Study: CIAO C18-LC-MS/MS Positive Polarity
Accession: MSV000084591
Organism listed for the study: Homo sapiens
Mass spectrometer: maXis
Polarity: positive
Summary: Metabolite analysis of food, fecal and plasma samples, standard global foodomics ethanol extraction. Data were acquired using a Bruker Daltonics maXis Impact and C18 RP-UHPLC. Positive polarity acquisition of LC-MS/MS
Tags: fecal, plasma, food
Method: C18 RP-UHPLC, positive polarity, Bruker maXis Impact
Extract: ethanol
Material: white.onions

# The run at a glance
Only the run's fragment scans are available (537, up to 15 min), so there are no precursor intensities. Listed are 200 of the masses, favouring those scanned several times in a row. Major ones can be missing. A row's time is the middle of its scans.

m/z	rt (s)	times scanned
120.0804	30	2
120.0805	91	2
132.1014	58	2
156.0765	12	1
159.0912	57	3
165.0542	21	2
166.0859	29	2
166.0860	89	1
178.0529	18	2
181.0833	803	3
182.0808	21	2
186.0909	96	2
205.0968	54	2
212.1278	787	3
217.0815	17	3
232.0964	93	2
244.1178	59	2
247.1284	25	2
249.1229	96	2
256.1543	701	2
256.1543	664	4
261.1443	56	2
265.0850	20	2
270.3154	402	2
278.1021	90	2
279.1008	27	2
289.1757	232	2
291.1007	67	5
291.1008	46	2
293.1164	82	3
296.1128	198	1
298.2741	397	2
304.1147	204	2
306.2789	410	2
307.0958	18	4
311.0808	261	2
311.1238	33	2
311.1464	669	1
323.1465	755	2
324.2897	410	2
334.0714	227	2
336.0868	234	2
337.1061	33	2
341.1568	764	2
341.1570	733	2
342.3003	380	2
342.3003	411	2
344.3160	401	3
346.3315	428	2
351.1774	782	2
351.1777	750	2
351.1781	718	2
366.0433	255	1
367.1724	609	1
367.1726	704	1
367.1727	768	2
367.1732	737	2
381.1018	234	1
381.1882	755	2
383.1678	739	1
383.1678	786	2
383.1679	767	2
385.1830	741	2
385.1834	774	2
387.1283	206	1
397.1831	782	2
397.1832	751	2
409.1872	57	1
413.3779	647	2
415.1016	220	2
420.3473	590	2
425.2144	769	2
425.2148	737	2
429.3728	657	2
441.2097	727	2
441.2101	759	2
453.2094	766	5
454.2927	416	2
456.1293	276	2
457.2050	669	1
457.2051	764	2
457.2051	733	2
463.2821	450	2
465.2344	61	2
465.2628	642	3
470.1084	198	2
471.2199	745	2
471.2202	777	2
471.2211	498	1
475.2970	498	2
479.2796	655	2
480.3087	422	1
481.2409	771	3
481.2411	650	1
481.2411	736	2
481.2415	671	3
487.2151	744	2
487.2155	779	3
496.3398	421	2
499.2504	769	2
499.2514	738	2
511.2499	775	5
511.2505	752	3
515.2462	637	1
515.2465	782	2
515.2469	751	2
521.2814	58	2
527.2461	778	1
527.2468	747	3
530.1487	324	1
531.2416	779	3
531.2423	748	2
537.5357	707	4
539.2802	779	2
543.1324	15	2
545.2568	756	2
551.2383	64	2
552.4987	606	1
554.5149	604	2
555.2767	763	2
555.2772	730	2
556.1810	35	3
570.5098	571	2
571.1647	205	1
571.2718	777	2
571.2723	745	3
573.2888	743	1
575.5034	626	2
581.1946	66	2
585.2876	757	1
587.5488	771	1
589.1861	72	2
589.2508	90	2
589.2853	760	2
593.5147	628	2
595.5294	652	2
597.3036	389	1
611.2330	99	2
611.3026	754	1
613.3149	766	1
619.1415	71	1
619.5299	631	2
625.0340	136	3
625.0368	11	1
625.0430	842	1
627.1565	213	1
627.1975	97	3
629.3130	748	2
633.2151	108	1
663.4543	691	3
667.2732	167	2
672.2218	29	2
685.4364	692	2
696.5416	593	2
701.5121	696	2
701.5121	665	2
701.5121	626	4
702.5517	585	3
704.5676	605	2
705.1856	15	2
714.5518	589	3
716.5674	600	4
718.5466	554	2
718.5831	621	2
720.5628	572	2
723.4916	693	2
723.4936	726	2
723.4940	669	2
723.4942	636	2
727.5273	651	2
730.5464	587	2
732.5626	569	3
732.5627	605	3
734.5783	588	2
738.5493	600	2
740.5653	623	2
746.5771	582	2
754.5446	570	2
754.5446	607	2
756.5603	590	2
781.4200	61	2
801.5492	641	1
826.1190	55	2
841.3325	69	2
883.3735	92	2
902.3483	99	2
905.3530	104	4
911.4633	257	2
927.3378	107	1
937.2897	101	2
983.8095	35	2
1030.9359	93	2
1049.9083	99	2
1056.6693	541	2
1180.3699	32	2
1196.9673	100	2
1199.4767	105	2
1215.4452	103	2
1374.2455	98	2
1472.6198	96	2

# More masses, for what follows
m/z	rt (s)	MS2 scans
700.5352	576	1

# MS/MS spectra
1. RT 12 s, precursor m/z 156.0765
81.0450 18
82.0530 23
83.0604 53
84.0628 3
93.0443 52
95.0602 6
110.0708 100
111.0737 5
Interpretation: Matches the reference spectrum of histidine. Formula C6H9N3O2, ion [M+H]+, structure NC(Cc1cnc[nH]1)C(=O)O. (Carboxylic acids and derivatives).
Peak assignments: 81.0450 = C4H5N2+ from *Cc1cnc[nH]1; 83.0604 = C4H7N2+ from *Cc1cnc[nH]1; 93.0443 = C5H5N2+; 95.0602 = C5H7N2+; 110.0708 = C5H8N3+ histidine immonium

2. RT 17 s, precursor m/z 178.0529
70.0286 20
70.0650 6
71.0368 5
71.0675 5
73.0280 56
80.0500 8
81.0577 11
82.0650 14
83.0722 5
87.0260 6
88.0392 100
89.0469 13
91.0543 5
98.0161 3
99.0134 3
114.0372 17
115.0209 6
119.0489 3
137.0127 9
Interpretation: [M+H]+ of C6H11NO3S; best candidate, uncertain: S-(1-Propenyl)-cysteine sulfoxide, CC=C[S+]([O-])CC(N)C(=O)O. (p = 0.52). Likely class: Carboxylic acids and derivatives.
Candidates for C6H11NO3S [M+H]+, with the chance of each: S-(1-Propenyl)-cysteine sulfoxide, CC=C[S+]([O-])CC(N)C(=O)O: 52%; not listed: 48%
Peak assignments: 70.0286 = C3H4NO+; 70.0650 = C4H8N+; 73.0280 = C3H5O2+; 80.0500 = C5H6N+; 82.0650 = C5H8N+; 87.0260 = C4H7S+; 88.0392 = C3H6NO2+; 114.0372 = C5H8NS+; 115.0209 = C5H7OS+

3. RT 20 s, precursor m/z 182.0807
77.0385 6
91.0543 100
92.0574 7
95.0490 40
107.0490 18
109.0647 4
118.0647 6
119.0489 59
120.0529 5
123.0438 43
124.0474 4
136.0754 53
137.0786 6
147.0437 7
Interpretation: Tyrosine, C9H11NO3, [M+H]+, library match (level 2). SMILES c1(O)ccc(CC(N)C(=O)O)cc1. (Organic acids and derivatives > Carboxylic acids and derivatives).
Peak assignments: 77.0385 = C6H5+ phenyl; 91.0543 = C7H7+ benzyl/tropylium; 95.0490 = C6H7O+ from *c1ccc(O)cc1; 107.0490 = C7H7O+ hydroxybenzyl; 109.0647 = C7H9O+ from *Cc1ccc(O)cc1; 118.0647 = C8H8N+; 119.0489 = C8H7O+; 136.0754 = C8H10NO+ tyrosine immonium; 147.0437 = C9H7O2+

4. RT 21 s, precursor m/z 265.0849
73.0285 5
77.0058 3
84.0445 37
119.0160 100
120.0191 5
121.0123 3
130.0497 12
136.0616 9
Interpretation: Likely Glutamyl-S-methylcysteine, CSCC(NC(=O)CCC(N)C(=O)O)C(=O)O (C9H16N2O5S, [M+H]+). (p = 0.71). Likely class: Carboxylic acids and derivatives.
Candidates for C9H16N2O5S [M+H]+, with the chance of each: Glutamyl-S-methylcysteine, CSCC(NC(=O)CCC(N)C(=O)O)C(=O)O: 71%; not listed: 29%
Peak assignments: 73.0285 = C3H5O2+; 84.0445 = C4H6NO+; 119.0160 = C4H7O2S+ from *C(CSC)C(=O)O; 130.0497 = C5H8NO3+ from *C(=O)CCC(N)C(=O)O

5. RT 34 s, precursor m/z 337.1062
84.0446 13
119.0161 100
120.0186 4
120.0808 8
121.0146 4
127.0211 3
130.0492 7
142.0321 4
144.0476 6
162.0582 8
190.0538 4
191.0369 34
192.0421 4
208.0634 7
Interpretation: Likely Glutamyl-S-(C4H7O2)-Cysteine, CC(CSCC(NC(=O)CCC(N)C(=O)O)C(=O)O)C(=O)O or a close isomer (C12H20N2O7S, [M+H]+). (p = 0.89). Likely class: Carboxylic acids and derivatives.
Candidates for C12H20N2O7S [M+H]+, with the chance of each: Glutamyl-S-(C4H7O2)-Cysteine, CC(CSCC(NC(=O)CCC(N)C(=O)O)C(=O)O)C(=O)O: 28%; not listed: 72%
Peak assignments: 84.0446 = C4H6NO+; 119.0161 = C4H7O2S+; 120.0808 = C8H10N+; 130.0492 = C5H8NO3+; 142.0321 = C6H8NOS+; 144.0476 = C6H10NOS+; 162.0582 = C6H12NO2S+; 190.0538 = C7H12NO3S+; 191.0369 = C7H11O4S+; 208.0634 = C7H14NO4S+

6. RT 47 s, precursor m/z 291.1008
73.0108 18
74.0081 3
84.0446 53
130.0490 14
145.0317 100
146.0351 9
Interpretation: [M+H]+ of C11H18N2O5S. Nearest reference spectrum Glutamyl-S-allylcysteine, C(N)(CCC(=O)NC(CSCC=C)C(=O)O)C(=O)O; the fit is partial, so an isomer is as likely. Belongs to Organic acids and derivatives / Carboxylic acids and derivatives.
Peak assignments: 73.0108 = C3H5S+; 84.0446 = C4H6NO+; 130.0490 = C5H8NO3+; 145.0317 = C6H9O2S+

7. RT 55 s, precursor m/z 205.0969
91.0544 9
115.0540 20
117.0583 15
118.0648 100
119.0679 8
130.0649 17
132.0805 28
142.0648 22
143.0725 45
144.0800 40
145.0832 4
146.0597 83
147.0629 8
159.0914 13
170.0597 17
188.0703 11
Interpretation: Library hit: Tryptophan; C11H12N2O2; [M+H]+; NC(Cc1c[nH]c2ccccc12)C(=O)O. Stereochemistry is not determined. Belongs to Indoles and derivatives.
Peak assignments: 91.0544 = C7H7+; 115.0540 = C9H7+; 118.0648 = C8H8N+ from *c1c[nH]c2ccccc12; 130.0649 = C9H8N+ indolylmethyl (quinolinium); 132.0805 = C9H10N+ from *Cc1c[nH]c2ccccc12; 142.0648 = C10H8N+; 143.0725 = C10H9N+•; 144.0800 = C10H10N+; 146.0597 = C9H8NO+; 159.0914 = C10H11N2+ tryptophan immonium; 170.0597 = C11H8NO+; 188.0703 = C11H10NO2+

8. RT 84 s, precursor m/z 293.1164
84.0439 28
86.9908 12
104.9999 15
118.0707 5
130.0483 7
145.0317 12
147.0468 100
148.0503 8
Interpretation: Likely CCCSCC(NC(=O)CCC(N)C(=O)O)C(=O)O (C11H20N2O5S, [M+H]+). (p = 0.74). Likely class: Carboxylic acids and derivatives.
Candidates for C11H20N2O5S [M+H]+, with the chance of each: CCCSCC(NC(=O)CCC(N)C(=O)O)C(=O)O: 74%; not listed: 26%
Peak assignments: 84.0439 = C4H6NO+; 104.9999 = C3H5O2S+; 145.0317 = C6H9O2S+; 147.0468 = C6H11O2S+ from *C(CSCCC)C(=O)O

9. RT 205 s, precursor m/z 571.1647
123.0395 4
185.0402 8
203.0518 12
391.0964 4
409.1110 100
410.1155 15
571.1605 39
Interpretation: Likely Sibiricose A6, COc1cc(C=CC(=O)OC2C(O)C(CO)OC2(CO)OC2OC(CO)C(O)C(O)C2O)cc(OC)c1O or a close isomer (C23H32O15, [M+Na]+). (p = 0.90). Likely class: Cinnamic acids and derivatives.
Peak assignments: 203.0518 = C6H12NaO6+; 571.1605 = precursor

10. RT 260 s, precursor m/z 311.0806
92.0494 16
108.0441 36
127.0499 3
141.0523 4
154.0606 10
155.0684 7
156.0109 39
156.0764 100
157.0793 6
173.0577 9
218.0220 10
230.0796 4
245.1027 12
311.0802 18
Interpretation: Likely Sulfadimethoxine, COc1cc(NS(=O)(=O)c2ccc(N)cc2)nc(OC)n1 (C12H14N4O4S, [M+H]+). (p = 0.79). Likely class: Benzene and substituted derivatives.
Candidates for C12H14N4O4S [M+H]+, with the chance of each: Sulfadimethoxine, COc1cc(NS(=O)(=O)c2ccc(N)cc2)nc(OC)n1: 79%; sulphamoprine, COc1cc(OC)nc(NS(=O)(=O)c2ccc(N)cc2)n1: 9%; Sulfadoxine, COc1ncnc(NS(=O)(=O)c2ccc(N)cc2)c1OC: 5%; not listed: 7%
Peak assignments: 92.0494 = C6H6N+ from *c1ccc(N)cc1; 108.0441 = C6H6NO+; 154.0606 = C6H8N3O2+ from *Nc1cc(OC)nc(OC)n1; 156.0109 = C6H6NO2S+ from *S(=O)(=O)c1ccc(N)cc1; 156.0764 = C6H10N3O2+ from *Nc1cc(OC)nc(OC)n1; 218.0220 = C6H8N3O4S+ from *S(=O)(=O)Nc1cc(OC)nc(OC)n1; 245.1027 = C12H13N4O2+; 311.0802 = precursor

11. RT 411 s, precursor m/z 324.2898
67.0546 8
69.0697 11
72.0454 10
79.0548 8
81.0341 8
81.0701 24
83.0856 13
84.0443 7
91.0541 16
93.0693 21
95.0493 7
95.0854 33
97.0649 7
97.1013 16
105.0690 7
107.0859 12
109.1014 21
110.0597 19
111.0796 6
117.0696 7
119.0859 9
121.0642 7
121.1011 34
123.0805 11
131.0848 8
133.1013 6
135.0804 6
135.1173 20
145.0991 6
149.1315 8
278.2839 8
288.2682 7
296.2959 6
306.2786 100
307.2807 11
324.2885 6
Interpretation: A weak lead: SPB 20:3;O2, C20H37NO2, [M+H]+. (p = 0.53).
Peak assignments: 67.0546 = C5H7+; 69.0697 = C5H9+; 79.0548 = C6H7+; 81.0341 = C5H5O+; 81.0701 = C6H9+; 83.0856 = C6H11+; 84.0443 = C4H6NO+; 91.0541 = C7H7+; 93.0693 = C7H9+; 95.0493 = C6H7O+; 95.0854 = C7H11+; 97.0649 = C6H9O+; 97.1013 = C7H13+; 105.0690 = C8H9+; 107.0859 = C8H11+; 109.1014 = C8H13+; 110.0597 = C6H8NO+; 111.0796 = C7H11O+; 117.0696 = C9H9+; 119.0859 = C9H11+; 121.0642 = C8H9O+; 121.1011 = C9H13+; 123.0805 = C8H11O+; 131.0848 = C10H11+; 133.1013 = C10H13+; 135.0804 = C9H11O+; 135.1173 = C10H15+; 149.1315 = C11H17+; 278.2839 = C19H36N+; 288.2682 = C20H34N+; 306.2786 = C20H36NO+; 324.2885 = precursor

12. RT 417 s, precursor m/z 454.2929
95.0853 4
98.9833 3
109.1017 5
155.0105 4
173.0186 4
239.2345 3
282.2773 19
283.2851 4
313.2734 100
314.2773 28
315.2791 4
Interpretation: LPE 16:0, C21H44NO7P, [M+H]+; lysophosphatidylethanolamine by its class-specific fragments.
Peak assignments: 109.1017 = C8H13+; 155.0105 = C3H8O5P+; 282.2773 = C18H36NO+; 313.2734 = C19H37O3+

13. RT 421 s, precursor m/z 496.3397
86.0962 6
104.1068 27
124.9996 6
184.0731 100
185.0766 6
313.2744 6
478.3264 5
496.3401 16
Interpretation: LPC 16:0, C24H50NO7P, [M+H]+; lysophosphatidylcholine by its class-specific fragments. Branching and the place of the chain on the backbone are not determined.
Peak assignments: 86.0962 = C5H12N+; 104.1068 = C5H14NO+; 124.9996 = C2H6O4P+; 184.0731 = C5H15NO4P+; 313.2744 = C19H37O3+; 478.3264 = C24H49NO6P+; 496.3401 = precursor

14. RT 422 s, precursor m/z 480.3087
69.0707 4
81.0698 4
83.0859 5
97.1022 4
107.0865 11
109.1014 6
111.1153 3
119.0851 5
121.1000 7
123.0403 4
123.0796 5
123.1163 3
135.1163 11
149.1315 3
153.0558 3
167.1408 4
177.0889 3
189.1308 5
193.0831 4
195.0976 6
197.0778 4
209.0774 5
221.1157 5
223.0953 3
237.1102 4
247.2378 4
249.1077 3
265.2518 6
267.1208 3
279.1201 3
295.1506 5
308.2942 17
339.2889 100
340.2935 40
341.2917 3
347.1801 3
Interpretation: lysophosphatidylethanolamine; LPE 18:1; C23H46NO7P; [M+H]+.
Peak assignments: 83.0859 = C6H11+; 109.1014 = C8H13+; 119.0851 = C9H11+; 121.1000 = C9H13+; 123.0796 = C8H11O+; 135.1163 = C10H15+; 221.1157 = C13H17O3+; 265.2518 = C18H33O+; 308.2942 = C20H38NO+; 339.2889 = C21H39O3+

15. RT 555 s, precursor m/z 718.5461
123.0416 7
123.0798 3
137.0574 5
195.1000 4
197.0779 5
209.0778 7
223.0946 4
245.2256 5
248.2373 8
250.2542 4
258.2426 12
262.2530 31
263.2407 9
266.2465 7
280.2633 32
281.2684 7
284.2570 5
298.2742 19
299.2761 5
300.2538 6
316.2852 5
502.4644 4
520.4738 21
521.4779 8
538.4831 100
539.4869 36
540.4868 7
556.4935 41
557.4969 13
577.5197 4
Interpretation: A weak lead: HexCer 33:1;O4, C39H75NO10, [M+H]+. (p = 0.61).
Peak assignments: 245.2256 = C18H29+; 248.2373 = C17H30N+; 258.2426 = C15H32NO2+; 262.2530 = C18H32N+; 266.2465 = C17H32NO+; 280.2633 = C18H34NO+; 284.2570 = C17H34NO2+; 298.2742 = C18H36NO2+; 300.2538 = C17H34NO3+; 316.2852 = C18H38NO3+; 520.4738 = C33H62NO3+; 538.4831 = C33H64NO4+; 556.4935 = C33H66NO5+; 577.5197 = C37H69O4+

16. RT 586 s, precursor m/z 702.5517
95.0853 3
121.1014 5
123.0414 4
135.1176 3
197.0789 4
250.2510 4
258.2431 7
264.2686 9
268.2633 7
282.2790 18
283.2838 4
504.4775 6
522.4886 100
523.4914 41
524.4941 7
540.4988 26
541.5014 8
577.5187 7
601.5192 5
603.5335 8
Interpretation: A weak lead: HexCer 33:1;O3, C39H75NO9, [M+H]+. (p = 0.56).
Peak assignments: 121.1014 = C9H13+; 258.2431 = C15H32NO2+; 264.2686 = C18H34N+; 268.2633 = C17H34NO+; 282.2790 = C18H36NO+; 504.4775 = C33H62NO2+; 522.4886 = C33H64NO3+; 540.4988 = C33H66NO4+; 577.5187 = C37H69O4+

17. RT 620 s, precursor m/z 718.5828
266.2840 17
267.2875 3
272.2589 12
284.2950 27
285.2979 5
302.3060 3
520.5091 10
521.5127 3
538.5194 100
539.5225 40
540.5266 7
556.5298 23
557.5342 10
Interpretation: Probably HexCer 34:0;O3, C40H79NO9, as [M+H]+. (p = 0.77).
Peak assignments: 266.2840 = C18H36N+; 272.2589 = C16H34NO2+; 284.2950 = C18H38NO+; 520.5091 = C34H66NO2+; 538.5194 = C34H68NO3+; 556.5298 = C34H70NO4+

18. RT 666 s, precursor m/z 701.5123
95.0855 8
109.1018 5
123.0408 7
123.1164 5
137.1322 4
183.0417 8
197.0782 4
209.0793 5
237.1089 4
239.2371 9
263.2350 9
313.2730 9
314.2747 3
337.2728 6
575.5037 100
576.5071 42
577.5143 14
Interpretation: [M+H]+ of C39H73O8P; a weak lead is 1-palmitoyl-2-linoleoyl-glycero-3-phosphoethanol, CCCCCC=CCC=CCCCCCCCC(=O)OC(COC(=O)CCCCCCCCCCCCCCC)COP(=O)(O)OCC or something close to it. (p = 0.54). Likely class: Glycerophospholipids.
Peak assignments: 95.0855 = C7H11+; 109.1018 = C8H13+; 123.1164 = C9H15+; 137.1322 = C10H17+; 183.0417 = C5H12O5P+; 239.2371 = C16H31O+; 313.2730 = C19H37O3+; 337.2728 = C21H37O3+; 575.5037 = C37H67O4+

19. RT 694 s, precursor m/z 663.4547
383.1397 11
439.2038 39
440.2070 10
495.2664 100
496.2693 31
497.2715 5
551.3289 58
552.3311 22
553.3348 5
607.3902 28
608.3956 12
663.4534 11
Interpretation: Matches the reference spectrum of Tris(2,4-di-tert-butylphenyl)phosphate. Formula C42H63O4P, ion [M+H]+, structure CC(C)(C)c1ccc(OP(=O)(Oc2ccc(C(C)(C)C)cc2C(C)(C)C)Oc2ccc(C(C)(C)C)cc2C(C)(C)C)c(C(C)(C)C)c1. Compound class: Organic phosphoric acids and derivatives.
Peak assignments: 383.1397 = C22H24O4P+; 439.2038 = C26H32O4P+; 495.2664 = C30H40O4P+; 551.3289 = C34H48O4P+; 607.3902 = C38H56O4P+; 663.4534 = precursor

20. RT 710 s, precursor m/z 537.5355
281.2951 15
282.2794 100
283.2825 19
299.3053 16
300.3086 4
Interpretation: [M+H]+ of C34H68N2O2; a weak lead is N-[2-(hexadecanoylamino)ethyl]hexadecanamide, CCCCCCCCCCCCCCCC(=O)NCCNC(=O)CCCCCCCCCCCCCCC or something close to it. (p = 0.68). Likely class: Fatty Acyls.
Peak assignments: 281.2951 = C18H37N2+; 282.2794 = C18H36NO+; 299.3053 = C18H39N2O+

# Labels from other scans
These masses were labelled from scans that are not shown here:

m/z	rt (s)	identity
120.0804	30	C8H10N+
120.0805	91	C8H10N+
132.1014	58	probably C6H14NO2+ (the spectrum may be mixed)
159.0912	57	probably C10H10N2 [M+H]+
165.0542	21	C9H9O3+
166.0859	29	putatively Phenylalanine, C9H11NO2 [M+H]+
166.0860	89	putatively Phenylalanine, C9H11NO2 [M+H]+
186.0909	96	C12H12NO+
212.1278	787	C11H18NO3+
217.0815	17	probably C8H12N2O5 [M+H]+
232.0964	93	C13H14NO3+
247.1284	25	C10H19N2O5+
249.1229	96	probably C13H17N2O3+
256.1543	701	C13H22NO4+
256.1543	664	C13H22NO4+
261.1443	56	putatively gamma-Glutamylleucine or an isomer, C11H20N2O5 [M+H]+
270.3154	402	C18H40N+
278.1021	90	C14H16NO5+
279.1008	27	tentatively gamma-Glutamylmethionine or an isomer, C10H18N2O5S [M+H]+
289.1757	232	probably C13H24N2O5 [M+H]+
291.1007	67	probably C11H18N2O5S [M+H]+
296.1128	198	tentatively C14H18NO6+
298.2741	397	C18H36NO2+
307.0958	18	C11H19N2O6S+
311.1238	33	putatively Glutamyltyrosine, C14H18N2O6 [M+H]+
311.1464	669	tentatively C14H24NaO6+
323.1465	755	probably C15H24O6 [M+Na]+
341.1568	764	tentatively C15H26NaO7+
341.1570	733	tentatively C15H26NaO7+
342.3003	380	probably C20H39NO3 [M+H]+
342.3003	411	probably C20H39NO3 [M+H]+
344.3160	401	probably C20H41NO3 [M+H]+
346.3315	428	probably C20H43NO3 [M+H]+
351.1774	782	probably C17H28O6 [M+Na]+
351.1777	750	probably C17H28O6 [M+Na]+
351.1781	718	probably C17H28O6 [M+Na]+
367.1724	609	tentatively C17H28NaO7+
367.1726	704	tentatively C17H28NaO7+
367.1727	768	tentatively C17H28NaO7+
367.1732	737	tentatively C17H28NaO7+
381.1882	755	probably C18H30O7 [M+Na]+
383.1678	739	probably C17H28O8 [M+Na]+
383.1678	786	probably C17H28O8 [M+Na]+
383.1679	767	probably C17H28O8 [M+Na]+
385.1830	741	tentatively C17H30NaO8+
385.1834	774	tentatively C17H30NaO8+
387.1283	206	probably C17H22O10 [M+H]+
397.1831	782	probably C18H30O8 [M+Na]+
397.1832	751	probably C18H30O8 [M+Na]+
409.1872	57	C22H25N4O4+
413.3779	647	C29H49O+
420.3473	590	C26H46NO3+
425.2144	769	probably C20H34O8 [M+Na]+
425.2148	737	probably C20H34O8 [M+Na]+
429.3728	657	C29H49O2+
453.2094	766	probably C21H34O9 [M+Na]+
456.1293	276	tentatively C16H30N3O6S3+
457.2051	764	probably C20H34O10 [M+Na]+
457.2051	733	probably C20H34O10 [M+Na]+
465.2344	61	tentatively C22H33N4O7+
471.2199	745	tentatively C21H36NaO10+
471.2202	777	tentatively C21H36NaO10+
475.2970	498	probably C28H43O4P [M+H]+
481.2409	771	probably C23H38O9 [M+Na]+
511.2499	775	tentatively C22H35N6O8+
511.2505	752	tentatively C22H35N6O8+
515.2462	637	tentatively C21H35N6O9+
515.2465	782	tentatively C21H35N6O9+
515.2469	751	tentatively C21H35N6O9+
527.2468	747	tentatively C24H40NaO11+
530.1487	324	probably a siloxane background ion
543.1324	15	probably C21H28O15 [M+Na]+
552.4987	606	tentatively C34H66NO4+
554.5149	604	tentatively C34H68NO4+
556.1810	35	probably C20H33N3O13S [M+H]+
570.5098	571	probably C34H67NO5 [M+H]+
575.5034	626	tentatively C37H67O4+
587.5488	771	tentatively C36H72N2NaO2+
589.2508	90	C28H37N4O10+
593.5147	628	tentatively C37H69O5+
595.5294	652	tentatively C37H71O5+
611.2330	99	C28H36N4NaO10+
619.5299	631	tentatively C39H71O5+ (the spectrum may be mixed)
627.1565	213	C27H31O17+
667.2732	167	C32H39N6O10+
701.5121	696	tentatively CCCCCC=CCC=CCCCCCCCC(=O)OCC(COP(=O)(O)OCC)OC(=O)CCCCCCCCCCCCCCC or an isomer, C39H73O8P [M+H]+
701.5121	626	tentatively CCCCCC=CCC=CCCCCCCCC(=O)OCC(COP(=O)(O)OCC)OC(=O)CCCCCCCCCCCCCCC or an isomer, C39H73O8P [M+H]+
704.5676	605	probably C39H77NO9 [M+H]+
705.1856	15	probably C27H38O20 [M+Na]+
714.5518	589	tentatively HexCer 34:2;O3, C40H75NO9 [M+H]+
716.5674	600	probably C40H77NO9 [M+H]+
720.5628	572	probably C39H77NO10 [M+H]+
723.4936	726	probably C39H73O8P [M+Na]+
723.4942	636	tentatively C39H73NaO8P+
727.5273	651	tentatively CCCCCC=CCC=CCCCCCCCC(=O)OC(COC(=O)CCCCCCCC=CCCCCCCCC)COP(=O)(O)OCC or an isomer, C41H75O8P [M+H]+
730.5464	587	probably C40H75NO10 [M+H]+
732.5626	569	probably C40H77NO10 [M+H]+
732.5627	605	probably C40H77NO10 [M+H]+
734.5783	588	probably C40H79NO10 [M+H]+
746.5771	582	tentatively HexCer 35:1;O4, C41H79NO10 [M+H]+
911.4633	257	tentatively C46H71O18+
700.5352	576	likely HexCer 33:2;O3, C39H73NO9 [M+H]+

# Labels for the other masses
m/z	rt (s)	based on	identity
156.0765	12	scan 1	putatively histidine, C6H9N3O2 [M+H]+
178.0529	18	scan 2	tentatively S-(1-Propenyl)-cysteine sulfoxide, C6H11NO3S [M+H]+
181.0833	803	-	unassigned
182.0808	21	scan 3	putatively Tyrosine, C9H11NO3 [M+H]+
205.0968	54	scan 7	putatively Tryptophan, C11H12N2O2 [M+H]+
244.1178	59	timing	probably [M+H-NH3]+ of the molecule that gives 261.1443 (putatively gamma-Glutamylleucine or an isomer)
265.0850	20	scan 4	likely Glutamyl-S-methylcysteine, C9H16N2O5S [M+H]+
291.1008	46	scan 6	tentatively Glutamyl-S-allylcysteine or an isomer, C11H18N2O5S [M+H]+
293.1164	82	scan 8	likely CCCSCC(NC(=O)CCC(N)C(=O)O)C(=O)O, C11H20N2O5S [M+H]+
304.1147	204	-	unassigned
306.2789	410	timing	probably [M+H-H2O]+ of the molecule that gives 324.2897 (tentatively SPB 20:3;O2)
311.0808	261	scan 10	likely Sulfadimethoxine, C12H14N4O4S [M+H]+, often an added standard
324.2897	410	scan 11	tentatively SPB 20:3;O2, C20H37NO2 [M+H]+
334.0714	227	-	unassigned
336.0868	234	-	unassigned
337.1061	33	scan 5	likely Glutamyl-S-(C4H7O2)-Cysteine or an isomer, C12H20N2O7S [M+H]+
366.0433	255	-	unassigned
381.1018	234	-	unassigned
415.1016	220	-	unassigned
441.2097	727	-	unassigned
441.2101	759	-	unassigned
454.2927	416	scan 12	LPE 16:0, C21H44NO7P [M+H]+
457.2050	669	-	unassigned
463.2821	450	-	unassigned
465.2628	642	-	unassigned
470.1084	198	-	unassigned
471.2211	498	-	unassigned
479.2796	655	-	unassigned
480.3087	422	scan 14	LPE 18:1, C23H46NO7P [M+H]+
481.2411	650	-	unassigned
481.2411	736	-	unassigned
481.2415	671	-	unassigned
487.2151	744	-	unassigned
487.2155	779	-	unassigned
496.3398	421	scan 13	LPC 16:0, C24H50NO7P [M+H]+
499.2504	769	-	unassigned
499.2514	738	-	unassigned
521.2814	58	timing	probably [2M+H]+ of the molecule that gives 261.1443 (putatively gamma-Glutamylleucine or an isomer)
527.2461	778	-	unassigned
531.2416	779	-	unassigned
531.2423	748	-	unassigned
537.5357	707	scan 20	tentatively N-[2-(hexadecanoylamino)ethyl]hexadecanamide or an isomer, C34H68N2O2 [M+H]+, usually a lab contaminant
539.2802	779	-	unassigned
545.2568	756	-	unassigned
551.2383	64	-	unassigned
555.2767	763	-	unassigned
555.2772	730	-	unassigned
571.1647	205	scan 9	likely Sibiricose A6 or an isomer, C23H32O15 [M+Na]+
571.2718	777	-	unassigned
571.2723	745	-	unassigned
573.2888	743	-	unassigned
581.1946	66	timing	probably [2M+H]+ of the molecule that gives 291.1007 (C11H18N2O5S)
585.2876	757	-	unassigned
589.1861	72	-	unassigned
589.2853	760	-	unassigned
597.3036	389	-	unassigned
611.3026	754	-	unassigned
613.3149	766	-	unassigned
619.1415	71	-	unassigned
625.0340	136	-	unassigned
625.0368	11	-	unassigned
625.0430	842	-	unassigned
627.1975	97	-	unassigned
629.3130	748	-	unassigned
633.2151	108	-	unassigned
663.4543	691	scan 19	putatively Tris(2,4-di-tert-butylphenyl)phosphate, C42H63O4P [M+H]+, usually a lab contaminant
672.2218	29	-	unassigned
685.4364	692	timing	probably [M+Na]+ of the molecule that gives 663.4543 (putatively Tris(2,4-di-tert-butylphenyl)phosphate), usually a lab contaminant
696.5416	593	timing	probably [M+H-H2O]+ of the molecule that gives 714.5518 (tentatively HexCer 34:2;O3)
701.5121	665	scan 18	tentatively 1-palmitoyl-2-linoleoyl-glycero-3-phosphoethanol or an isomer, C39H73O8P [M+H]+
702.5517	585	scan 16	tentatively HexCer 33:1;O3, C39H75NO9 [M+H]+
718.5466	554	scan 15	tentatively HexCer 33:1;O4, C39H75NO10 [M+H]+
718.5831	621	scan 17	likely HexCer 34:0;O3, C40H79NO9 [M+H]+
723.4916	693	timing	probably [M+Na]+ of the molecule that gives 701.5121 (C39H73O8P)
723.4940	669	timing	probably [M+Na]+ of the molecule that gives 701.5121 (C39H73O8P)
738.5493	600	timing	probably [M+Na]+ of the molecule that gives 716.5674 (C40H77NO9)
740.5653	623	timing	probably [M+Na]+ of the molecule that gives 718.5831 (likely HexCer 34:0;O3)
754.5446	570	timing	probably [M+Na]+ of the molecule that gives 732.5626 (C40H77NO10)
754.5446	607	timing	probably [M+Na]+ of the molecule that gives 732.5627 (C40H77NO10)
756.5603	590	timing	probably [M+Na]+ of the molecule that gives 734.5783 (C40H79NO10)
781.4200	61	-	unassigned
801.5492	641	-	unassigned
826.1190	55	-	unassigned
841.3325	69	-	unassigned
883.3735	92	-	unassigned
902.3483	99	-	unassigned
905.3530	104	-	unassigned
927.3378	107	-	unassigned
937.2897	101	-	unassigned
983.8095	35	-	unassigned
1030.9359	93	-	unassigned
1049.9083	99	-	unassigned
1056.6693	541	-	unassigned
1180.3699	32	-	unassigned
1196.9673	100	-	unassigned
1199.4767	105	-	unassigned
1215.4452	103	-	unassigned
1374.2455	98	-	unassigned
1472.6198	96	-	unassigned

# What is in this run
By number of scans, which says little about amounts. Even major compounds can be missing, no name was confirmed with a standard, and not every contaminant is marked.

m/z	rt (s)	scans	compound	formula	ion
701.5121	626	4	tentatively CCCCCC=CCC=CCCCCCCCC(=O)OCC(COP(=O)(O)OCC)OC(=O)CCCCCCCCCCCCCCC or an isomer	C39H73O8P	[M+H]+
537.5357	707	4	tentatively N-[2-(hexadecanoylamino)ethyl]hexadecanamide or an isomer, usually a lab contaminant	C34H68N2O2	[M+H]+
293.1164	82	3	likely CCCSCC(NC(=O)CCC(N)C(=O)O)C(=O)O	C11H20N2O5S	[M+H]+
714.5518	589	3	tentatively HexCer 34:2;O3	C40H75NO9	[M+H]+
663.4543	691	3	putatively Tris(2,4-di-tert-butylphenyl)phosphate, usually a lab contaminant	C42H63O4P	[M+H]+
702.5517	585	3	tentatively HexCer 33:1;O3	C39H75NO9	[M+H]+
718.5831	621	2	likely HexCer 34:0;O3	C40H79NO9	[M+H]+
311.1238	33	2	putatively Glutamyltyrosine	C14H18N2O6	[M+H]+
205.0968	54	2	putatively Tryptophan	C11H12N2O2	[M+H]+
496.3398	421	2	LPC 16:0	C24H50NO7P	[M+H]+
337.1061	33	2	likely Glutamyl-S-(C4H7O2)-Cysteine or an isomer	C12H20N2O7S	[M+H]+
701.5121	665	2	tentatively 1-palmitoyl-2-linoleoyl-glycero-3-phosphoethanol or an isomer	C39H73O8P	[M+H]+
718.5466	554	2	tentatively HexCer 33:1;O4	C39H75NO10	[M+H]+
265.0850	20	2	likely Glutamyl-S-methylcysteine	C9H16N2O5S	[M+H]+
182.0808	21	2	putatively Tyrosine	C9H11NO3	[M+H]+
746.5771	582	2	tentatively HexCer 35:1;O4	C41H79NO10	[M+H]+
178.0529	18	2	tentatively S-(1-Propenyl)-cysteine sulfoxide	C6H11NO3S	[M+H]+
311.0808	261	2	likely Sulfadimethoxine, often an added standard	C12H14N4O4S	[M+H]+
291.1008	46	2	tentatively Glutamyl-S-allylcysteine or an isomer	C11H18N2O5S	[M+H]+
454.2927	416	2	LPE 16:0	C21H44NO7P	[M+H]+
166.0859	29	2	putatively Phenylalanine	C9H11NO2	[M+H]+
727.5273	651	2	tentatively CCCCCC=CCC=CCCCCCCCC(=O)OC(COC(=O)CCCCCCCC=CCCCCCCCC)COP(=O)(O)OCC or an isomer	C41H75O8P	[M+H]+
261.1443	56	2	putatively gamma-Glutamylleucine or an isomer	C11H20N2O5	[M+H]+
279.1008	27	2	tentatively gamma-Glutamylmethionine or an isomer	C10H18N2O5S	[M+H]+
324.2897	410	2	tentatively SPB 20:3;O2	C20H37NO2	[M+H]+
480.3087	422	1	LPE 18:1	C23H46NO7P	[M+H]+
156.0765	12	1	putatively histidine	C6H9N3O2	[M+H]+
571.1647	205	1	likely Sibiricose A6 or an isomer	C23H32O15	[M+Na]+
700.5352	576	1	likely HexCer 33:2;O3	C39H73NO9	[M+H]+